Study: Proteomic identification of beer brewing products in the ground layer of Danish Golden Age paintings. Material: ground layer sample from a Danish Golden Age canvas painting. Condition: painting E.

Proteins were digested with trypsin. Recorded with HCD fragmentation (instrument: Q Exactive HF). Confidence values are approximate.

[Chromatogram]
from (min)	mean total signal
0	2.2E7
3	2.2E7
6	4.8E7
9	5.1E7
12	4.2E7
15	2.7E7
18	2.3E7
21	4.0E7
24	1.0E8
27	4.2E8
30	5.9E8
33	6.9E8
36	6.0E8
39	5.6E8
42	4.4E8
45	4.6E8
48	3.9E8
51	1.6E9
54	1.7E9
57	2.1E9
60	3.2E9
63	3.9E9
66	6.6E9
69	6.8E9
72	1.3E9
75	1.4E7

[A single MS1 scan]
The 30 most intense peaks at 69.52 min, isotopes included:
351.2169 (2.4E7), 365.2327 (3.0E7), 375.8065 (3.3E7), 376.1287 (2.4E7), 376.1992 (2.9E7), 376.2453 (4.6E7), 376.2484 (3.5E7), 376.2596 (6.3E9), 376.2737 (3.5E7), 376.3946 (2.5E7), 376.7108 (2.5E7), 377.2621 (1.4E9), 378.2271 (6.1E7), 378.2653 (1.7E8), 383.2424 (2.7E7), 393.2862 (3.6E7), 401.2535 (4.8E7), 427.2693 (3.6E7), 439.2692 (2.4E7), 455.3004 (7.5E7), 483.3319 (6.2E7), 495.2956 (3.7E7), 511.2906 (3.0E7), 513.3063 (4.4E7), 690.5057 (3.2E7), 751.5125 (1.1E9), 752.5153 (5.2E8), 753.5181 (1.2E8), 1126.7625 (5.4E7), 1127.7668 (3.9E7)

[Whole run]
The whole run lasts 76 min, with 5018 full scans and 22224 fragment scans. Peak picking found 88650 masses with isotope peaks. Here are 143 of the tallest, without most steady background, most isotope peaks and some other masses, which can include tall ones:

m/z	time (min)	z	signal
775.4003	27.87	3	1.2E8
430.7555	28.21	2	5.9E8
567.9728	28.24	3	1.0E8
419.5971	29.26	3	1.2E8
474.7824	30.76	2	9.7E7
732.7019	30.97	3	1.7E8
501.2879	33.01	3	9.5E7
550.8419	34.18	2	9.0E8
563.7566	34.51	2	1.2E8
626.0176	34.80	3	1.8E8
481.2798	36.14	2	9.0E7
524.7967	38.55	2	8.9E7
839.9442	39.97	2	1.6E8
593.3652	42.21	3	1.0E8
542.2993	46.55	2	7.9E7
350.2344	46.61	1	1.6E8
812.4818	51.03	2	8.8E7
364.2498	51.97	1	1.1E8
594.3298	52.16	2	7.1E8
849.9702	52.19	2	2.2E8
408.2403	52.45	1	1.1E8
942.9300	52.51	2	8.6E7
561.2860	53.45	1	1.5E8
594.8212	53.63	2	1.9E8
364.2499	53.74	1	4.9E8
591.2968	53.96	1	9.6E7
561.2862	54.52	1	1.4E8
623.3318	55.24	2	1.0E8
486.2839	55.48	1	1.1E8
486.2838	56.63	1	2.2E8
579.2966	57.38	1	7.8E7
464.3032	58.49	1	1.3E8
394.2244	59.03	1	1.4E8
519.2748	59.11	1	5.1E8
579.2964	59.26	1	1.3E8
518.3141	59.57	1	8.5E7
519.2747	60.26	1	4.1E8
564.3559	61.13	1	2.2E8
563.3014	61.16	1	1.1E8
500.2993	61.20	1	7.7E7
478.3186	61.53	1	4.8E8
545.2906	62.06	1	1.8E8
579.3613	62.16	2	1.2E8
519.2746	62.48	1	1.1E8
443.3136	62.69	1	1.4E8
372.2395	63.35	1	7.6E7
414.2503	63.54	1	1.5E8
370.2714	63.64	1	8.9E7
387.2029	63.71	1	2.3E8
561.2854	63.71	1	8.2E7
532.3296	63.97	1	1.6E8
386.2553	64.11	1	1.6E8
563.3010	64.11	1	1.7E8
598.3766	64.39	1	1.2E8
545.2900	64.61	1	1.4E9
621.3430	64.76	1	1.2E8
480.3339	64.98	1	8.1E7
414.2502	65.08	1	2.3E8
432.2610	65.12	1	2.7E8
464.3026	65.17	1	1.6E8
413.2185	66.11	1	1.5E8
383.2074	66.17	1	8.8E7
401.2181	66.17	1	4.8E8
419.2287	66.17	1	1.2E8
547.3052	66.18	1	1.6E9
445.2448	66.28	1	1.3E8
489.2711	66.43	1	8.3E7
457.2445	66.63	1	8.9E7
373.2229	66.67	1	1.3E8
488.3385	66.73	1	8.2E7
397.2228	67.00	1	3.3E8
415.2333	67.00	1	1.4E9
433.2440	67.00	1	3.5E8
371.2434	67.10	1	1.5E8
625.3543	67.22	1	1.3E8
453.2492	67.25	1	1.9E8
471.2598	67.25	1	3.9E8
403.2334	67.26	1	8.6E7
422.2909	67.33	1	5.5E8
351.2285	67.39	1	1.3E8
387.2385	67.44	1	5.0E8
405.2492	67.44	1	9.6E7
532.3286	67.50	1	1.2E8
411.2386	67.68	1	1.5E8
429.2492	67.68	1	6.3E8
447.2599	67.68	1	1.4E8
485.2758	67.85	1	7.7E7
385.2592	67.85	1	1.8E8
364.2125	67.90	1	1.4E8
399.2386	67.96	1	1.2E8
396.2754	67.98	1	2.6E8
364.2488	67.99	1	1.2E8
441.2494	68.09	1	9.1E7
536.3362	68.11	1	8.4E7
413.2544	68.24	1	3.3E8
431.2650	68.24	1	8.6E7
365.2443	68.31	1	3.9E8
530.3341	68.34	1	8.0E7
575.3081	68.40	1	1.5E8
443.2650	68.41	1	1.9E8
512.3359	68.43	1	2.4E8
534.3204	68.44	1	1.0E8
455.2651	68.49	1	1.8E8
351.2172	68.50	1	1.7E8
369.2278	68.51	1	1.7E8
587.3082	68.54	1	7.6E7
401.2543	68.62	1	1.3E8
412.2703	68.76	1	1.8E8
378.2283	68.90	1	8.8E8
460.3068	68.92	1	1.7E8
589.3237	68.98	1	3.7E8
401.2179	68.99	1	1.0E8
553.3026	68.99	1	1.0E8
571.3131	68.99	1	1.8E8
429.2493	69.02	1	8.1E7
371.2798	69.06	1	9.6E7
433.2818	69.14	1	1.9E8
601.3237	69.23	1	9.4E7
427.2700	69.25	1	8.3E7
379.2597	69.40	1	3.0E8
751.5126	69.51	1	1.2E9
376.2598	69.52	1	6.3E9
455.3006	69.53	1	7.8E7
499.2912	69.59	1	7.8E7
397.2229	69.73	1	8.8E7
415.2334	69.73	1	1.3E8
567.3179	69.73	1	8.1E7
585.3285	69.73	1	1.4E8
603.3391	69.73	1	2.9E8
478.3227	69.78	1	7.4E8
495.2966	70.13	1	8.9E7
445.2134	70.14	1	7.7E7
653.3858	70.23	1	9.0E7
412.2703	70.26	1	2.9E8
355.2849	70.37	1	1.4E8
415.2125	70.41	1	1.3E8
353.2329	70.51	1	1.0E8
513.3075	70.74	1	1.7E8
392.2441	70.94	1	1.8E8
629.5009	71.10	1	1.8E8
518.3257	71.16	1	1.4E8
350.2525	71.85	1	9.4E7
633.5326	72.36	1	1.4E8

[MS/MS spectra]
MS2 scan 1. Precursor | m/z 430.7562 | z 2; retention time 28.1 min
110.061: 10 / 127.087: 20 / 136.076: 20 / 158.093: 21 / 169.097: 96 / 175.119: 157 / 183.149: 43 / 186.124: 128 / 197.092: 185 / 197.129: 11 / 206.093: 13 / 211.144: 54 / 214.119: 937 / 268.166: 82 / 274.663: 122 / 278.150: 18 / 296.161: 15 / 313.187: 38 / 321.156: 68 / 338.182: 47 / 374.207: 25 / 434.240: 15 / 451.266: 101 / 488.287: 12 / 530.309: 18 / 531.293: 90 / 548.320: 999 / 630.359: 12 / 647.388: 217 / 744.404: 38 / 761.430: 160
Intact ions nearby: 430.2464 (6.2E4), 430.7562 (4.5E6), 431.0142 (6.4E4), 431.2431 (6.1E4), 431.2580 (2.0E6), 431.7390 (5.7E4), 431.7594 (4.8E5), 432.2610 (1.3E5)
Best match: VNVPLYR, 0.99
Protein: Low molecular weight glutenin subunit (GluB3-1, B2Y2Q2, Triticum aestivum)
Interpreted peaks:
- imm. Y, 136.076
- y1-NH3, 158.093
- y1, 175.119
- internal PL-CO, 183.149
- a2, 186.124
- b2-NH3, 197.092
- internal VP, 197.129
- internal PL, 211.144
- b2, 214.119
- y4^2, 274.663
- b3-NH3, 296.161
- b3, 313.187
- y2-NH3, 321.156
- y2, 338.182
- internal PLY, 374.207
- y3-NH3, 434.240
- y3, 451.266
- y4-H2O, 530.309
- y4-NH3, 531.293
- y4, 548.320
- y5-NH3, 630.359
- y5, 647.388
- y6-NH3, 744.404
- y6, 761.430

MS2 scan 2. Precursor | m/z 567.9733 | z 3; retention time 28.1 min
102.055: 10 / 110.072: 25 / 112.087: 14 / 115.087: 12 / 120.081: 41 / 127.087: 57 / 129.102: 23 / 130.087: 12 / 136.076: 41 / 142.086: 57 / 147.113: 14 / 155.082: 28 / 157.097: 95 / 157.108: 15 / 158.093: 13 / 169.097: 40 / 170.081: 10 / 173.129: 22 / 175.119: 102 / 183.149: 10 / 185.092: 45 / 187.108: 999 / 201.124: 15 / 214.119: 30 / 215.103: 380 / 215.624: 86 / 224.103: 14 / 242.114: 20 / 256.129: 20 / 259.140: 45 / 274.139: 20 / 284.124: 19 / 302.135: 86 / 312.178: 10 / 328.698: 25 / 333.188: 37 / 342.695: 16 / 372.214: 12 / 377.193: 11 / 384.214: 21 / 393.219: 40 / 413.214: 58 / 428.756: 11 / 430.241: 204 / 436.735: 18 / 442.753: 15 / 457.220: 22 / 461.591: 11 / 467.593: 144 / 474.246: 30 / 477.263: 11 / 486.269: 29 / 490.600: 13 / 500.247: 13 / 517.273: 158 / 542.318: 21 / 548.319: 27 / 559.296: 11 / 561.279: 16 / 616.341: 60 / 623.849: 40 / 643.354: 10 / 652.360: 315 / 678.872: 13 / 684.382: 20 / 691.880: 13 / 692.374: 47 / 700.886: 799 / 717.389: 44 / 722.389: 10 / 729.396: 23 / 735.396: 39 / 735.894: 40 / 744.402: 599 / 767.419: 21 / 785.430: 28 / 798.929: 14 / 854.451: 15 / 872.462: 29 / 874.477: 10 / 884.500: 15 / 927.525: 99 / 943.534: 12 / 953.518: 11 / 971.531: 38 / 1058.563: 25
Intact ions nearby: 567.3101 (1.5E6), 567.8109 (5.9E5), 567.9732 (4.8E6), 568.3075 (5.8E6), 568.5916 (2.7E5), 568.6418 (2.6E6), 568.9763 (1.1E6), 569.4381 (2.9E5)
Best match: DVSPGYRPITVSPGTR, 0.99
Protein: HMW glutenin subunit (1Bx14, Q6UKZ5, Triticum aestivum)
Interpreted peaks:
- imm. R-NH3, 112.087
- internal PG-CO, 127.087
- imm. Y, 136.076
- internal PG, 155.082
- internal SP-CO, 157.097
- y1-H2O, 157.108
- y1-NH3, 158.093
- internal TV-CO, 173.129
- y1, 175.119
- internal SP, 185.092
- a2, 187.108
- internal TV, 201.124
- b2, 215.103
- y4^2, 215.624
- internal SPG-H2O, 224.103
- internal SPG, 242.114
- internal PGT, 256.129
- y5^2, 259.140
- a3, 274.139
- b3-H2O, 284.124
- b3, 302.135
- y3, 333.188
- internal GYR, 377.193
- y4-NH3, 413.214
- y4, 430.241
- y13^3, 467.593
- internal PGYR, 474.246
- y5-NH3, 500.247
- y5, 517.273
- y10^2, 542.318
- y6, 616.341
- y11^2, 623.849
- y12-H2O^2, 643.354
- y12^2, 652.360
- internal PGYRPI, 684.382
- y13-H2O^2, 691.880
- y13-NH3^2, 692.374
- y13^2, 700.886
- y7, 717.389
- y14-H2O^2, 735.396
- y14-NH3^2, 735.894
- y14^2, 744.402
- y15-NH3^2, 785.430
- y9, 927.525

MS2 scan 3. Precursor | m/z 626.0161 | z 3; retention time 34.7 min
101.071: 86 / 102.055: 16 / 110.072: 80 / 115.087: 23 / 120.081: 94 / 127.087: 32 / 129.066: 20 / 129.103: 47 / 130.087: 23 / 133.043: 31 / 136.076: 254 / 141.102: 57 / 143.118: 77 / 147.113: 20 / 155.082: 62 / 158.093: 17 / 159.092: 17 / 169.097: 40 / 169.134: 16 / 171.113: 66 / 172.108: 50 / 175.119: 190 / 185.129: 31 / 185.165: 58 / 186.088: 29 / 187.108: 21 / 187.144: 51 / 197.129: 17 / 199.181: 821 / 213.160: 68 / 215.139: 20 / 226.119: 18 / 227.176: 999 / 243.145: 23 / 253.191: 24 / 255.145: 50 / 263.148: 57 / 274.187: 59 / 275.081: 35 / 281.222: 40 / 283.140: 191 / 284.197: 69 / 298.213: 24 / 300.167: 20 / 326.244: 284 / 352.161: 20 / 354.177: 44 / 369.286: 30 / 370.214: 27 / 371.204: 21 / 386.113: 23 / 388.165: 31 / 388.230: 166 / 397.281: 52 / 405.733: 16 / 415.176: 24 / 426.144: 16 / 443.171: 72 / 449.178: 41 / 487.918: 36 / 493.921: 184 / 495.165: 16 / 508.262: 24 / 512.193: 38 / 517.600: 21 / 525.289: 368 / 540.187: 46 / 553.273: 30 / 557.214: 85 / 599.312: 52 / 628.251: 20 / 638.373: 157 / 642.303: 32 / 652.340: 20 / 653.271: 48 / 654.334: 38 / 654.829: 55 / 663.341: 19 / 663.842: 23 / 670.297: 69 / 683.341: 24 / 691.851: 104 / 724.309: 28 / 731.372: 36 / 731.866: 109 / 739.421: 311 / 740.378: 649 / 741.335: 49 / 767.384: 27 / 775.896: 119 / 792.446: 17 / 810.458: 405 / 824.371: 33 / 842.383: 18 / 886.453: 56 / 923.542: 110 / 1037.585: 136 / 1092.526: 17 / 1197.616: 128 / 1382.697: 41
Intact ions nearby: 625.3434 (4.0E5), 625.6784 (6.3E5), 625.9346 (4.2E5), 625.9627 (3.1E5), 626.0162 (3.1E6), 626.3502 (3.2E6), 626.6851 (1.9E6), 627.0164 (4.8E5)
Best match: LLVAPGQC[+57.0215]NLATIHNVR, 0.99
Protein: Alpha-amylase/trypsin inhibitor CM3 (P17314, Triticum aestivum) (or a close relative)
Interpreted peaks:
- imm. Q, 101.071
- imm. H, 110.072
- internal PG-CO, 127.087
- imm. C(cam), 133.043
- internal AP-CO, 141.102
- internal VA-CO, 143.118
- internal PG, 155.082
- y1-NH3, 158.093
- internal AP, 169.097
- internal VA, 171.113
- y1, 175.119
- internal LA, 185.129
- internal LV-CO, 185.165
- internal GQ, 186.088
- internal TI-CO, 187.144
- internal TI-H2O, 197.129
- a2, 199.181
- internal LV, 213.160
- internal TI, 215.139
- internal APG, 226.119
- b2, 227.176
- y4^2, 263.148
- y2, 274.187
- internal C[+57.0215]N, 275.081
- internal PGQ, 283.140
- internal LVA, 284.197
- b3, 326.244
- internal APGQ, 354.177
- a4, 369.286
- y6^2, 370.214
- y3-NH3, 371.204
- internal C[+57.0215]NL, 388.165
- y3, 388.230
- b4, 397.281
- y7^2, 405.733
- internal PGQC[+57.0215], 443.171
- y4-NH3, 508.262
- y14^3, 517.600
- y4, 525.289
- internal PGQC[+57.0215]N, 557.214
- y10^2, 599.312
- y5, 638.373
- y11-H2O^2, 654.334
- y11-NH3^2, 654.829
- y11^2, 663.341
- y11^2+i, 663.842
- internal PGQC[+57.0215]NL, 670.297
- y12-NH3^2, 683.341
- y12^2, 691.851
- y13-H2O^2, 731.372
- y13-NH3^2, 731.866
- y6, 739.421
- y13^2, 740.378
- y14-NH3^2, 767.384
- y14^2, 775.896
- y7-H2O, 792.446
- y7, 810.458
- y8, 923.542
- y9, 1037.585
- y10, 1197.616
- y12, 1382.697

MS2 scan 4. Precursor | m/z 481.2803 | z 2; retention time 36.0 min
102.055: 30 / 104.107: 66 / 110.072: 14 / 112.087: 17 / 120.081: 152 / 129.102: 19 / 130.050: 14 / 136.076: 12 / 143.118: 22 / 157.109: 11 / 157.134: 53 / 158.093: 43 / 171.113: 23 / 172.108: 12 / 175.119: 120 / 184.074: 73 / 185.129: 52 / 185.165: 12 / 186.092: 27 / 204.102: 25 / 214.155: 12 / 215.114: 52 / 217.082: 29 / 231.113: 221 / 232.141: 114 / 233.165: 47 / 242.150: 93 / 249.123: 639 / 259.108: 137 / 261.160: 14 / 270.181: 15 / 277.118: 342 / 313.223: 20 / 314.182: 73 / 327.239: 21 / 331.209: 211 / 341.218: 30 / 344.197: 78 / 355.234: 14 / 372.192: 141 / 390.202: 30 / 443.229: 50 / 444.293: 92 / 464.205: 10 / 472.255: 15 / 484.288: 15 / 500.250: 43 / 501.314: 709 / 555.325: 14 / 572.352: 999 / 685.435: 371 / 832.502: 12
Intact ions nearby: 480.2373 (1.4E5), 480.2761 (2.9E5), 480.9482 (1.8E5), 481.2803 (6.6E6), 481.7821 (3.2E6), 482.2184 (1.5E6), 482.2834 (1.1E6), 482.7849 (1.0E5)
Best match: EFIAGIVGR, 0.99
Protein: Bifunctional inhibitor/plant lipid transfer protein/seed storage helical domain-containing protein (CFC21_058462, A0A9R1KDG4, Triticum aestivum)
Interpreted peaks:
- a1, 102.055
- imm. R-NH3, 112.087
- imm. F, 120.081
- internal GI-CO, 143.118
- y1-H2O, 157.109
- internal IA-CO, 157.134
- y1-NH3, 158.093
- internal GI, 171.113
- y1, 175.119
- internal IA, 185.129
- y2-NH3, 215.114
- y2, 232.141
- internal FI-CO, 233.165
- internal IAG, 242.150
- a2, 249.123
- b2-H2O, 259.108
- internal FI, 261.160
- internal GIV, 270.181
- b2, 277.118
- y3-NH3, 314.182
- y3, 331.209
- internal AGIV, 341.218
- internal IAGI, 355.234
- b3-H2O, 372.192
- b3, 390.202
- b4-H2O, 443.229
- y4, 444.293
- y5-NH3, 484.288
- b5-H2O, 500.250
- y5, 501.314
- y6-NH3, 555.325
- y6, 572.352
- y7, 685.435
- y8, 832.502

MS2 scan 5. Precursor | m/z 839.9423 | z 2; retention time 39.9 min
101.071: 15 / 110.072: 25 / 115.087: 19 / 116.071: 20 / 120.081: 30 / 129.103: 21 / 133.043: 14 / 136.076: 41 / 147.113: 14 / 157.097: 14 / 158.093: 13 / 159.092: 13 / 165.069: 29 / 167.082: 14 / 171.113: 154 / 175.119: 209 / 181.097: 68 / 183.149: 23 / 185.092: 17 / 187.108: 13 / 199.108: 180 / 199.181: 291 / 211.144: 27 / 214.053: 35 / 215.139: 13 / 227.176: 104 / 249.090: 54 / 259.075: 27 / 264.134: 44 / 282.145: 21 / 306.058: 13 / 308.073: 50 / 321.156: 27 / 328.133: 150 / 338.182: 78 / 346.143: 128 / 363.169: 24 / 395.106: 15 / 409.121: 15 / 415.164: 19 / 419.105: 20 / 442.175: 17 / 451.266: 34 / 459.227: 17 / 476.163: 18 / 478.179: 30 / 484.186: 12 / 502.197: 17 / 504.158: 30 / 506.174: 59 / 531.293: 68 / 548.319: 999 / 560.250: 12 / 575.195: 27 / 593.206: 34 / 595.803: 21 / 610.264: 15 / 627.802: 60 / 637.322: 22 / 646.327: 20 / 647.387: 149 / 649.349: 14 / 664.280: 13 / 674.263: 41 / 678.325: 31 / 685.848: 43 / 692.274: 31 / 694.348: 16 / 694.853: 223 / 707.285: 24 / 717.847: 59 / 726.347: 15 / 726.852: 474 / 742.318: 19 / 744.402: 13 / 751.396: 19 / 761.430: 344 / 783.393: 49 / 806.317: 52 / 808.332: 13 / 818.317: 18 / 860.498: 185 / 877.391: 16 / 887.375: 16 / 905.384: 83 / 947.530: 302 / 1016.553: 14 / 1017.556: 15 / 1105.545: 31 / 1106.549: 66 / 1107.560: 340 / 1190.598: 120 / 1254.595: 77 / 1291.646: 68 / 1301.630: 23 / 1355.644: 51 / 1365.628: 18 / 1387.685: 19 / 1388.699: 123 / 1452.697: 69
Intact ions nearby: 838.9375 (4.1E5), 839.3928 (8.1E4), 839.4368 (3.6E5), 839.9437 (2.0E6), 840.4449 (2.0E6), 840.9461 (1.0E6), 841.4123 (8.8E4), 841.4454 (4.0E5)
Against scan 1, this peptide measures about 818.37 Da heavier. The peaks in common include scan 1's y1, y2, y3, y4, y5 and y6.
Best match: ILPTM[+15.9949]C[+57.0215]SVNVPLYR, 0.99
Protein: Glutenin, low molecular weight subunit 1D1 (P10386, Triticum aestivum)
Interpreted peaks:
- imm. C(cam), 133.043
- imm. Y, 136.076
- y1-NH3, 158.093
- internal PT-CO, 171.113
- y1, 175.119
- internal PT-H2O, 181.097
- internal LP-CO, 183.149
- internal SV, 187.108
- internal PT, 199.108
- a2, 199.181
- internal LP, 211.144
- b2, 227.176
- internal TM[+15.9949], 249.090
- internal M[+15.9949]C[+57.0215], 308.073
- y2-NH3, 321.156
- internal PTM[+15.9949]-H2O, 328.133
- y2, 338.182
- internal PTM[+15.9949], 346.143
- internal M[+15.9949]C[+57.0215]S, 395.106
- internal TM[+15.9949]C[+57.0215], 409.121
- y3, 451.266
- internal LPTM[+15.9949], 459.227
- internal PTM[+15.9949]C[+57.0215], 506.174
- y4-NH3, 531.293
- y4, 548.319
- internal PTM[+15.9949]C[+57.0215]S, 593.206
- y10-CH4SO^2, 595.803
- y10^2, 627.802
- y11-CH4SO^2, 646.327
- y5, 647.387
- y11^2, 678.325
- internal PTM[+15.9949]C[+57.0215]SV, 692.274
- y12-CH4SO^2, 694.853
- y12-H2O^2, 717.847
- y12^2, 726.852
- y6-NH3, 744.402
- y13-CH4SO^2, 751.396
- y6, 761.430
- y13^2, 783.393
- y7, 860.498
- y8, 947.530
- y9, 1107.560
- y10-CH4SO, 1190.598
- y10, 1254.595
- y11-CH4SO, 1291.646
- y11, 1355.644
- y12-CH4SO, 1388.699
- y12, 1452.697

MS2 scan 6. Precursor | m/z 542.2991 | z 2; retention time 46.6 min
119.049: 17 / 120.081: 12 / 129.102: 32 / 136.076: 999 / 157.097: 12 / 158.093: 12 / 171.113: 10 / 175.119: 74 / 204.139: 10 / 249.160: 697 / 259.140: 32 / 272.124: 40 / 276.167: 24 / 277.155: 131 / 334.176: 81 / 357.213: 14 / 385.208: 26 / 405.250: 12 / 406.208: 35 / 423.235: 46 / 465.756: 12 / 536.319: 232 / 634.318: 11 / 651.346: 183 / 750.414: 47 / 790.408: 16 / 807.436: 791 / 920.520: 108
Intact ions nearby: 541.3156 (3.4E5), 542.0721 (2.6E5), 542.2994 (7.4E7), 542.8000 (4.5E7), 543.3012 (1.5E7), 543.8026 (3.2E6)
Best match: YLGVDLFTR, 0.99
Protein: Predicted protein (F2DTW2, Hordeum vulgare)
Interpreted peaks:
- imm. F, 120.081
- internal GV-CO, 129.102
- imm. Y, 136.076
- internal GV, 157.097
- y1-NH3, 158.093
- internal LG, 171.113
- y1, 175.119
- a2, 249.160
- internal GVD, 272.124
- y2, 276.167
- b2, 277.155
- b3, 334.176
- internal LGVD, 385.208
- y3-NH3, 406.208
- y3, 423.235
- y4, 536.319
- y5-NH3, 634.318
- y5, 651.346
- y6, 750.414
- b7-H2O, 790.408
- y7, 807.436
- y8, 920.520

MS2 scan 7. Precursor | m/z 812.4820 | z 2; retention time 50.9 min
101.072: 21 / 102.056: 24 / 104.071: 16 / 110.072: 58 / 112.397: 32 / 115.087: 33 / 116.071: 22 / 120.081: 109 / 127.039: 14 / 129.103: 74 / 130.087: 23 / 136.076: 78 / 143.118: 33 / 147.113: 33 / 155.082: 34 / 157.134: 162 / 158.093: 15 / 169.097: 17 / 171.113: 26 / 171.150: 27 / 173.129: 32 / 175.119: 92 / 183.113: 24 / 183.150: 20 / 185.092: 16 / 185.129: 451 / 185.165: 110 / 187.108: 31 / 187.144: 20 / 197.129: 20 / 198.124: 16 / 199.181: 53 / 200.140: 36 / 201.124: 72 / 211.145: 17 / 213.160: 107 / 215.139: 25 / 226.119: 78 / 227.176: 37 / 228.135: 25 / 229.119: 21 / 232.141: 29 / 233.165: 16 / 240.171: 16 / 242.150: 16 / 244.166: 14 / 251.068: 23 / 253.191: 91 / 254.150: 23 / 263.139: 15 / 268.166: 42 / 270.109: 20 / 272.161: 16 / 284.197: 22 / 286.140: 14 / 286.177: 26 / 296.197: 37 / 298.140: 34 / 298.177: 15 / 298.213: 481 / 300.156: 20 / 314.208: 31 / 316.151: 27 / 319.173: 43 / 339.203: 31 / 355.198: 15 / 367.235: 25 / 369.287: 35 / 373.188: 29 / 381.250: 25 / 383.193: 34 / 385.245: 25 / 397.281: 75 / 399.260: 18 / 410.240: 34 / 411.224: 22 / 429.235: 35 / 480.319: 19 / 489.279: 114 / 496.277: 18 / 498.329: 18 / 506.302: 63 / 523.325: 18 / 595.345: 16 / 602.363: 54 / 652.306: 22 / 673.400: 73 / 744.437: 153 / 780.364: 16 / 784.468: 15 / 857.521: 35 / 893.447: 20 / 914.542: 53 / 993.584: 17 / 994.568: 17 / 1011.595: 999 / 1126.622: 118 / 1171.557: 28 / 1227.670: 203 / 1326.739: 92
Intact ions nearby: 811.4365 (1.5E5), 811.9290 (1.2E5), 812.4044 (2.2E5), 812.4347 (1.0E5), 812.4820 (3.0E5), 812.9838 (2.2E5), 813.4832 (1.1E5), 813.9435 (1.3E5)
Best match: ALIVTDPGIAAIGLSGR, 0.99
Protein: Alcohol dehydrogenase 4 (ADH4, A6ZTT5, Saccharomyces cerevisiae)
Interpreted peaks:
- internal GI-CO, 143.118
- internal PG, 155.082
- a2, 157.134
- y1-NH3, 158.093
- internal GI, 171.113
- internal VT-CO, 173.129
- y1, 175.119
- internal VT-H2O, 183.113
- b2, 185.129
- internal IV-CO, 185.165
- internal LI-CO, 199.181
- internal VT, 201.124
- internal IV, 213.160
- internal LI, 227.176
- y2, 232.141
- internal GIA, 242.150
- internal PGI, 268.166
- internal DPG, 270.109
- internal IGL, 284.197
- internal IVT-H2O, 296.197
- internal VTD-H2O, 298.140
- b3, 298.213
- internal IVT, 314.208
- internal VTD, 316.151
- y3, 319.173
- internal PGIA, 339.203
- a4, 369.287
- internal DPGI, 383.193
- b4, 397.281
- internal PGIAA, 410.240
- internal IVTD, 429.235
- b5-H2O, 480.319
- y5, 489.279
- b5, 498.329
- y11^2, 506.302
- internal PGIAAI, 523.325
- b6-H2O, 595.345
- y6, 602.363
- y7, 673.400
- y8, 744.437
- y9, 857.521
- y10, 914.542
- y11-H2O, 993.584
- y11-NH3, 994.568
- y11, 1011.595
- y12, 1126.622
- y13, 1227.670
- y14, 1326.739

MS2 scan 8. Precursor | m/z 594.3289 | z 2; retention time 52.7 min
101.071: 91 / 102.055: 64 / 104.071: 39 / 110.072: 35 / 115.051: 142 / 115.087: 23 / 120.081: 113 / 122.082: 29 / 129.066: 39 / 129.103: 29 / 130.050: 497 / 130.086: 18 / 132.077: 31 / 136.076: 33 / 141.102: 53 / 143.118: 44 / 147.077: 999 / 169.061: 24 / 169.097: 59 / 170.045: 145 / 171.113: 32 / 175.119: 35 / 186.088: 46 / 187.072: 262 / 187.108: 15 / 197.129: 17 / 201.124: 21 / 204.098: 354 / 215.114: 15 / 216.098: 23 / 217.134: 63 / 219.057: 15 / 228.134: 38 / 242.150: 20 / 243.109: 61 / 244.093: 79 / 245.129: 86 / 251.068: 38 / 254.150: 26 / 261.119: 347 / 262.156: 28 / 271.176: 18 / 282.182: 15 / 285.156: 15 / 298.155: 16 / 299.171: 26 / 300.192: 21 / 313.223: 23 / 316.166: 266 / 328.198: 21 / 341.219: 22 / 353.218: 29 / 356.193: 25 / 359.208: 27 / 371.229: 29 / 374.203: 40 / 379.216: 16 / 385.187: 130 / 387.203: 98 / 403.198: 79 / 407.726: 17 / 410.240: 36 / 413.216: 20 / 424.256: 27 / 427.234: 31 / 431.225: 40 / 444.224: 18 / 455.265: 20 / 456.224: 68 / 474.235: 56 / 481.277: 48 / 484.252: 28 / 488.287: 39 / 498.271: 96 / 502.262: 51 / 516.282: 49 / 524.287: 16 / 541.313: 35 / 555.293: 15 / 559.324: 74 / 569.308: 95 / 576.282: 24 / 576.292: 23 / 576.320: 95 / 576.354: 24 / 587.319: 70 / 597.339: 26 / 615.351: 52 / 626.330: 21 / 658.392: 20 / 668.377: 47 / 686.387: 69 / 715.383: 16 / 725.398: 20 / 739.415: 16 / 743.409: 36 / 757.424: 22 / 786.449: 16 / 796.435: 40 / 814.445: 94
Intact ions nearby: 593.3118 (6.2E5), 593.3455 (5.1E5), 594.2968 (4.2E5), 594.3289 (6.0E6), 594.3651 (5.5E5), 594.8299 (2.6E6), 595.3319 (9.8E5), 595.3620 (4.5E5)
Best match: APFASIVAGIGGQ, 0.99
Protein: Gamma-gliadin (R9XWC4, Triticum aestivum)
Interpreted peaks:
- imm. Q, 101.071
- internal GG, 115.051
- imm. F, 120.081
- y1-H2O, 129.066
- y1-NH3, 130.050
- a2, 141.102
- internal VA-CO, 143.118
- y1, 147.077
- b2, 169.097
- internal VA, 171.113
- y2-H2O, 186.088
- y2-NH3, 187.072
- internal SI, 201.124
- y2, 204.098
- internal PF-CO, 217.134
- internal VAG, 228.134
- internal AGI, 242.150
- y3-H2O, 243.109
- y3-NH3, 244.093
- internal PF, 245.129
- y3, 261.119
- internal SIV-H2O, 282.182
- internal GIGG, 285.156
- b3-H2O, 298.155
- internal AGIG, 299.171
- internal SIV, 300.192
- b3, 316.166
- internal IVAG, 341.219
- y4-H2O, 356.193
- a4, 359.208
- internal ASIV, 371.229
- y4, 374.203
- b4, 387.203
- internal PFAS, 403.198
- y5, 431.225
- b5-H2O, 456.224
- b5, 474.235
- y6, 502.262
- internal PFASI, 516.282
- a6, 559.324
- b6-H2O, 569.308
- b6, 587.319
- internal PFASIV, 615.351
- a7, 658.392
- b7-H2O, 668.377
- b7, 686.387
- b8-H2O, 739.415
- b8, 757.424
- a9, 786.449
- b9-H2O, 796.435
- b9, 814.445

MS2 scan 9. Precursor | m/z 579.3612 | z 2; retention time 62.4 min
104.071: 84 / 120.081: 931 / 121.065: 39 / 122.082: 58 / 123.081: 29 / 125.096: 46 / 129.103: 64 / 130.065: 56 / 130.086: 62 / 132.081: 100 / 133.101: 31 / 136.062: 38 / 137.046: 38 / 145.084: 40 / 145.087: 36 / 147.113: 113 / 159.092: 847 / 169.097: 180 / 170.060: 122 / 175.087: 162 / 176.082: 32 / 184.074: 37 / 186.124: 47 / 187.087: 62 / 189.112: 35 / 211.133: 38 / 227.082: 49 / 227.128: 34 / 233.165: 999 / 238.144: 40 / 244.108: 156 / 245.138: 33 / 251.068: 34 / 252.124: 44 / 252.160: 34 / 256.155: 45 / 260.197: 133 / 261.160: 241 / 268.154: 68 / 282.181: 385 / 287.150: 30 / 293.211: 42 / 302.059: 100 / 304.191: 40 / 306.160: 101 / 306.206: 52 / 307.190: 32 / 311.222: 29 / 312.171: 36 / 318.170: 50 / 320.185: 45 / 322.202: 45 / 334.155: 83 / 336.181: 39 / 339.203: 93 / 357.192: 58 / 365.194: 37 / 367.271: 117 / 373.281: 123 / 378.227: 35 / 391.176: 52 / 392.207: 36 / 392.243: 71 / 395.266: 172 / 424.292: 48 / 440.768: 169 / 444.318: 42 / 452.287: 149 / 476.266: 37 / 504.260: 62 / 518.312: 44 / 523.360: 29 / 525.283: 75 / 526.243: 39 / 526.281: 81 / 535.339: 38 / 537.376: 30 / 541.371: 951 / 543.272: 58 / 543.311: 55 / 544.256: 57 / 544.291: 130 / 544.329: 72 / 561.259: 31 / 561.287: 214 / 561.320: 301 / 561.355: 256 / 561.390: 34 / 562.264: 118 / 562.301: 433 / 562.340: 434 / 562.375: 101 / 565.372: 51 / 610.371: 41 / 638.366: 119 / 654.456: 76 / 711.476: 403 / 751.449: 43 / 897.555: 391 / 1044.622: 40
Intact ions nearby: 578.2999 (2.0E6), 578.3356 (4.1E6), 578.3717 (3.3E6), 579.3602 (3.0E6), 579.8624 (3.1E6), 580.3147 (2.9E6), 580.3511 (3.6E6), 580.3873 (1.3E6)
Best match: IFWGIPALLK, 0.99
Protein: Glutenin, high molecular weight subunit DX5 (GLU-1D-1D, P10388, Triticum aestivum) (or a close relative)
Interpreted peaks:
- imm. F, 120.081
- y1-H2O, 129.103
- y1-NH3, 130.086
- y1, 147.113
- imm. W, 159.092
- internal PA, 169.097
- a2, 233.165
- internal WG, 244.108
- y2, 260.197
- b2, 261.160
- internal IPA, 282.181
- internal FW-CO, 306.160
- internal FW, 334.155
- internal GIPA, 339.203
- internal WGI, 357.192
- y3, 373.281
- internal FWG, 391.176
- internal IPAL, 395.266
- y8-NH3^2, 440.768
- y4, 444.318
- a4, 476.266
- b4, 504.260
- y5, 541.371
- y6, 654.456
- y7, 711.476
- y8, 897.555
- y9, 1044.622

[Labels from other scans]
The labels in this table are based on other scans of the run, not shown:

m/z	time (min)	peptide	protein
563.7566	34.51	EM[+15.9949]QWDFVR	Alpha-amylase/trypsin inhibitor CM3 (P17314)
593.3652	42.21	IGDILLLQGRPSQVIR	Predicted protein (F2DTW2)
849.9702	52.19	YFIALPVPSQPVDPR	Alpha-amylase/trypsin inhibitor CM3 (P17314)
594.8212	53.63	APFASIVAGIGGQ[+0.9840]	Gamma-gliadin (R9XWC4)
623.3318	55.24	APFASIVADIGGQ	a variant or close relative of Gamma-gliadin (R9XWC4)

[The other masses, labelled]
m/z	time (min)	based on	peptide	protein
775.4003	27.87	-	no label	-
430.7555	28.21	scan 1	VNVPLYR	GluB3-1
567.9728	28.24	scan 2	DVSPGYRPITVSPGTR	1Bx14
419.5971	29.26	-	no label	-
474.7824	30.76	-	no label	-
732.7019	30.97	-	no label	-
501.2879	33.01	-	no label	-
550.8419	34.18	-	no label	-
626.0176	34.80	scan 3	LLVAPGQC[+57.0215]NLATIHNVR	Alpha-amylase/trypsin inhibitor CM3 (P17314) (or a close relative)
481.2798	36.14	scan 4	EFIAGIVGR	Bifunctional inhibitor/plant lipid transfer protein/seed storage helical domain-containing protein (A0A9R1KDG4)
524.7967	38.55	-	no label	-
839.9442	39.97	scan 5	ILPTM[+15.9949]C[+57.0215]SVNVPLYR	Glutenin, low molecular weight subunit 1D1 (P10386)
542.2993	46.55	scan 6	YLGVDLFTR	Predicted protein (F2DTW2)
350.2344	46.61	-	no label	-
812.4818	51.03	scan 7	ALIVTDPGIAAIGLSGR	ADH4
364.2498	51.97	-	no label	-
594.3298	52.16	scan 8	APFASIVAGIGGQ	Gamma-gliadin (R9XWC4)
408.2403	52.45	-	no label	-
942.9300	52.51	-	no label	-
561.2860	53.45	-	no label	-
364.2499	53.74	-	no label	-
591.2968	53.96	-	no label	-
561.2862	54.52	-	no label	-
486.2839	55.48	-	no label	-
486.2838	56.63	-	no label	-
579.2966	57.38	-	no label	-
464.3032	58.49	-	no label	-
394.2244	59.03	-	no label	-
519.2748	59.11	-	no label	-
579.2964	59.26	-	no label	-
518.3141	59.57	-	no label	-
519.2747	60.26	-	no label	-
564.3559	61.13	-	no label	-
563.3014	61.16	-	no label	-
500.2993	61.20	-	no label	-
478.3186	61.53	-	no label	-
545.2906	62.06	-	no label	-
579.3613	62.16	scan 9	IFWGIPALLK	GLU-1D-1D (or a close relative)
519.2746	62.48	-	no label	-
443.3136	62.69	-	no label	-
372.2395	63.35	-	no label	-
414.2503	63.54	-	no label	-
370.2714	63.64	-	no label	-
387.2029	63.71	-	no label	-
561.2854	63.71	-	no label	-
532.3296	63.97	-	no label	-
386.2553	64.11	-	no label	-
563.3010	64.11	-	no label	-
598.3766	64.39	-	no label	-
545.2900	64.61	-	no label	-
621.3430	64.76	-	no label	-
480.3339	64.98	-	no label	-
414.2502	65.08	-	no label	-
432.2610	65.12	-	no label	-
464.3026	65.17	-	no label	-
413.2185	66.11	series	probably an ethoxylated polymer, in a series 44.026 Da apart in neutral mass	-
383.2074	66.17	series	probably an ethoxylated polymer, in a series 44.026 Da apart in neutral mass	-
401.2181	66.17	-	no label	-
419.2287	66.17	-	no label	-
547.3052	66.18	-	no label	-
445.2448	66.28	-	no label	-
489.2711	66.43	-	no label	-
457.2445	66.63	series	probably an ethoxylated polymer, in a series 44.026 Da apart in neutral mass	-
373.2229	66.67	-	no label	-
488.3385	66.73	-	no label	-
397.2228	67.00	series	probably an ethoxylated polymer, in a series 44.026 Da apart in neutral mass	-
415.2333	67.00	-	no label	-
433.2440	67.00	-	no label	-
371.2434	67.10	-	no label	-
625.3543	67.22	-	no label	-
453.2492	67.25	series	probably an ethoxylated polymer, in a series 44.026 Da apart in neutral mass	-
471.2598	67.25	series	probably an ethoxylated polymer, in a series 44.026 Da apart in neutral mass	-
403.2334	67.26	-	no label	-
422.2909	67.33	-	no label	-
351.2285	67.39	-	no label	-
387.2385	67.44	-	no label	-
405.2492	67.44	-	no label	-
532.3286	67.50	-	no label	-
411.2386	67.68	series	probably an ethoxylated polymer, in a series 44.026 Da apart in neutral mass	-
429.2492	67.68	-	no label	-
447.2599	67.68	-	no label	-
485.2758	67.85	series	probably an ethoxylated polymer, in a series 44.026 Da apart in neutral mass	-
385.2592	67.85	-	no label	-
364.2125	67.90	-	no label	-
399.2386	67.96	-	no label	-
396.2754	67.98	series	probably an ethoxylated polymer, in a series 44.026 Da apart in neutral mass	-
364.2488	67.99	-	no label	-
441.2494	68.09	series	probably an ethoxylated polymer, in a series 44.026 Da apart in neutral mass	-
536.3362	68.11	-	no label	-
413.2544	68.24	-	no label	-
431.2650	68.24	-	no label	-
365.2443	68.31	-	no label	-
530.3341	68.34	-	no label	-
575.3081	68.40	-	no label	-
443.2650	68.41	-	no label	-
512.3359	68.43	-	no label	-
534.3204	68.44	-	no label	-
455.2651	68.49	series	probably an ethoxylated polymer, in a series 44.026 Da apart in neutral mass	-
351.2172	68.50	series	probably an ethoxylated polymer, in a series 44.026 Da apart in neutral mass	-
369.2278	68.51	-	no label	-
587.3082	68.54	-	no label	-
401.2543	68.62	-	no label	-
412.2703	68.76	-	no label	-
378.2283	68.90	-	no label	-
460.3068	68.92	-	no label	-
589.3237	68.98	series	probably an ethoxylated polymer, in a series 44.026 Da apart in neutral mass	-
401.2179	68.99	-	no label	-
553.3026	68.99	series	probably an ethoxylated polymer, in a series 44.026 Da apart in neutral mass	-
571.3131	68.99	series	probably an ethoxylated polymer, in a series 44.026 Da apart in neutral mass	-
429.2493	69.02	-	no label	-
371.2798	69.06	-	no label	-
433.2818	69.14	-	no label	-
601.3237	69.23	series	probably an ethoxylated polymer, in a series 44.026 Da apart in neutral mass	-
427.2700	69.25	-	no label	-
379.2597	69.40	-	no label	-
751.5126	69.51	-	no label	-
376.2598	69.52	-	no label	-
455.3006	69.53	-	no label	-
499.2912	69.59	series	probably an ethoxylated polymer, in a series 44.026 Da apart in neutral mass	-
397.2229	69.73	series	probably an ethoxylated polymer, in a series 44.026 Da apart in neutral mass	-
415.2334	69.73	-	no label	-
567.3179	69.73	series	probably an ethoxylated polymer, in a series 44.026 Da apart in neutral mass	-
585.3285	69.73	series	probably an ethoxylated polymer, in a series 44.026 Da apart in neutral mass	-
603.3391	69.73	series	probably an ethoxylated polymer, in a series 44.026 Da apart in neutral mass	-
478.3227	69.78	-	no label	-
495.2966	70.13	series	probably an ethoxylated polymer, in a series 44.026 Da apart in neutral mass	-
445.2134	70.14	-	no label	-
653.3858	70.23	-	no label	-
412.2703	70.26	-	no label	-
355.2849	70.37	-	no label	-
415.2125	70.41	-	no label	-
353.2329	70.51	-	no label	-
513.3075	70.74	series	probably an ethoxylated polymer, in a series 44.026 Da apart in neutral mass	-
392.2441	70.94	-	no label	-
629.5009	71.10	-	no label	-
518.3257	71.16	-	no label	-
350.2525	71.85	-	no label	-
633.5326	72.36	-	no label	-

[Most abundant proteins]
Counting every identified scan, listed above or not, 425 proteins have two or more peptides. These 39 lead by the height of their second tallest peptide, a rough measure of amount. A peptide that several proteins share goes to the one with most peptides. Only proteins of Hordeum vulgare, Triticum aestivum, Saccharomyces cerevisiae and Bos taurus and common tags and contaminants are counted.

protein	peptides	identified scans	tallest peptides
Alpha-amylase/trypsin inhibitor CM3 (P17314, Triticum aestivum)	18	39	2.2E8 1.8E8 1.2E8
Glyceraldehyde-3-phosphate dehydrogenase 1 (TDH1, P00360, Saccharomyces cerevisiae)	41	94	1.3E8 1.1E8 7.6E7
Gamma-gliadin (R9XWC4, Triticum aestivum)	33	73	7.1E8 1.0E8 5.5E7
Pyruvate kinase 1 (CDC19, P00549, Saccharomyces cerevisiae)	46	76	3.1E8 9.2E7 3.8E7
Predicted protein (F2DTW2, Hordeum vulgare)	3	13	1.0E8 7.9E7 5.5E6
Low molecular weight glutenin subunit (GluB3-1, B2Y2Q2, Triticum aestivum)	38	78	5.9E8 5.5E7 5.3E7
Enolase 1 (ENO1, P00924, Saccharomyces cerevisiae)	60	165	4.1E8 5.0E7 3.7E7
Alpha-amylase inhibitor 0.19 (P01085, Triticum aestivum)	16	26	5.9E7 4.9E7 1.3E7
Trypsin (P00761, Sus scrofa), a common contaminant	6	20	6.2E7 4.8E7 3.0E6
HMW glutenin subunit (1Bx14, Q6UKZ5, Triticum aestivum)	33	70	1.0E8 4.3E7 2.2E7
Glyceraldehyde-3-phosphate dehydrogenase 3 (TDH3, P00359, Saccharomyces cerevisiae)	18	30	6.3E7 4.1E7 3.7E7
Alcohol dehydrogenase 4 (ADH4, A6ZTT5, Saccharomyces cerevisiae)	36	61	8.8E7 3.7E7 1.7E7
Serpin-Z1B (P93693, Triticum aestivum)	25	36	4.8E7 3.5E7 2.7E7
Cupin type-1 domain-containing protein (CFC21_068117, A0A9R1KPG0, Triticum aestivum)	23	36	4.3E7 3.3E7 3.3E6
Histone H4 variant TH011 (P62785, Triticum aestivum)	12	32	5.2E7 3.2E7 6.9E6
Beta-amylase (CFC21_059911, A0A9R1KF13, Triticum aestivum)	50	98	3.6E7 3.1E7 1.5E7
Pyruvate decarboxylase isozyme 1 (PDC1, P06169, Saccharomyces cerevisiae)	30	44	2.5E7 2.2E7 1.3E7
Globulin-3A (LOC101290596, I6QQ39, Triticum aestivum)	64	128	2.5E7 2.0E7 1.2E7
Alpha-amylase/trypsin inhibitor CM16 (P16159, Triticum aestivum)	12	20	6.1E7 2.0E7 1.4E7
Enolase 2 (ENO2, P00925, Saccharomyces cerevisiae)	15	40	8.4E7 1.9E7 1.6E7
Glutenin, high molecular weight subunit DX5 (GLU-1D-1D, P10388, Triticum aestivum)	11	23	1.2E8 1.9E7 1.3E7
Phosphoglycerate kinase (PGK1, P00560, Saccharomyces cerevisiae)	39	60	5.5E7 1.8E7 9.1E6
Keratin, type II cytoskeletal 1 (KRT1, P04264, Homo sapiens), a common contaminant	31	50	1.9E7 1.8E7 6.6E6
rRNA N-glycosylase (A0A3B6LWE2, Triticum aestivum)	17	31	2.0E7 1.7E7 1.1E7
ATP synthase subunit beta, mitochondrial (ATP2, P00830, Saccharomyces cerevisiae)	14	17	2.7E7 1.7E7 7.3E6
Protein ZPS1 (ZPS1, Q12512, Saccharomyces cerevisiae)	19	35	2.9E7 1.6E7 5.7E6
Large ribosomal subunit protein eL15A (RPL15A, P05748, Saccharomyces cerevisiae)	12	15	2.1E7 1.6E7 1.5E7
Bifunctional inhibitor/plant lipid transfer protein/seed storage helical domain-containing protein (CFC21_012926, A0A3B5ZZS1, Triticum aestivum)	15	29	4.2E7 1.5E7 5.1E6
Large ribosomal subunit protein uL5A (RPL11A, P0C0W9, Saccharomyces cerevisiae) (or a close relative)	8	12	3.0E7 1.5E7 2.7E5
Peroxidase (CFC21_024119, A0A9R1EG33, Triticum aestivum)	25	41	2.7E7 1.4E7 9.5E6
Bifunctional inhibitor/plant lipid transfer protein/seed storage helical domain-containing protein (LOC542894, A0A3B6T7X8, Triticum aestivum)	7	23	4.2E7 1.4E7 8.2E6
Avenin-like b2 (P0CZ05, Triticum aestivum)	7	20	2.8E7 1.4E7 1.4E6
Glutenin, high molecular weight subunit DY10 (GLU-D1-2B, P10387, Triticum aestivum)	26	36	4.8E7 1.3E7 2.0E6
Cupin type-1 domain-containing protein (CFC21_010342, A0A9R1IUF8, Triticum aestivum)	23	36	1.5E7 1.3E7 5.8E6
Ubiquitin-ribosomal protein eS31z fusion protein (MUB1, P0CG86, Hordeum vulgare) (or a close relative)	7	18	9.4E7 1.1E7 3.3E6
Heat shock protein SSA1 (SSA1, P10591, Saccharomyces cerevisiae)	12	17	2.1E7 1.1E7 8.7E6
Heat shock protein 26 (HSP26, P15992, Saccharomyces cerevisiae)	7	11	1.6E7 1.1E7 2.9E6
Large ribosomal subunit protein uL2B (RPL2B, P0CX46, Saccharomyces cerevisiae)	13	21	1.4E7 1.0E7 4.7E6
Large ribosomal subunit protein P2B (RPP2B, P02400, Saccharomyces cerevisiae)	2	3	1.3E7 9.6E6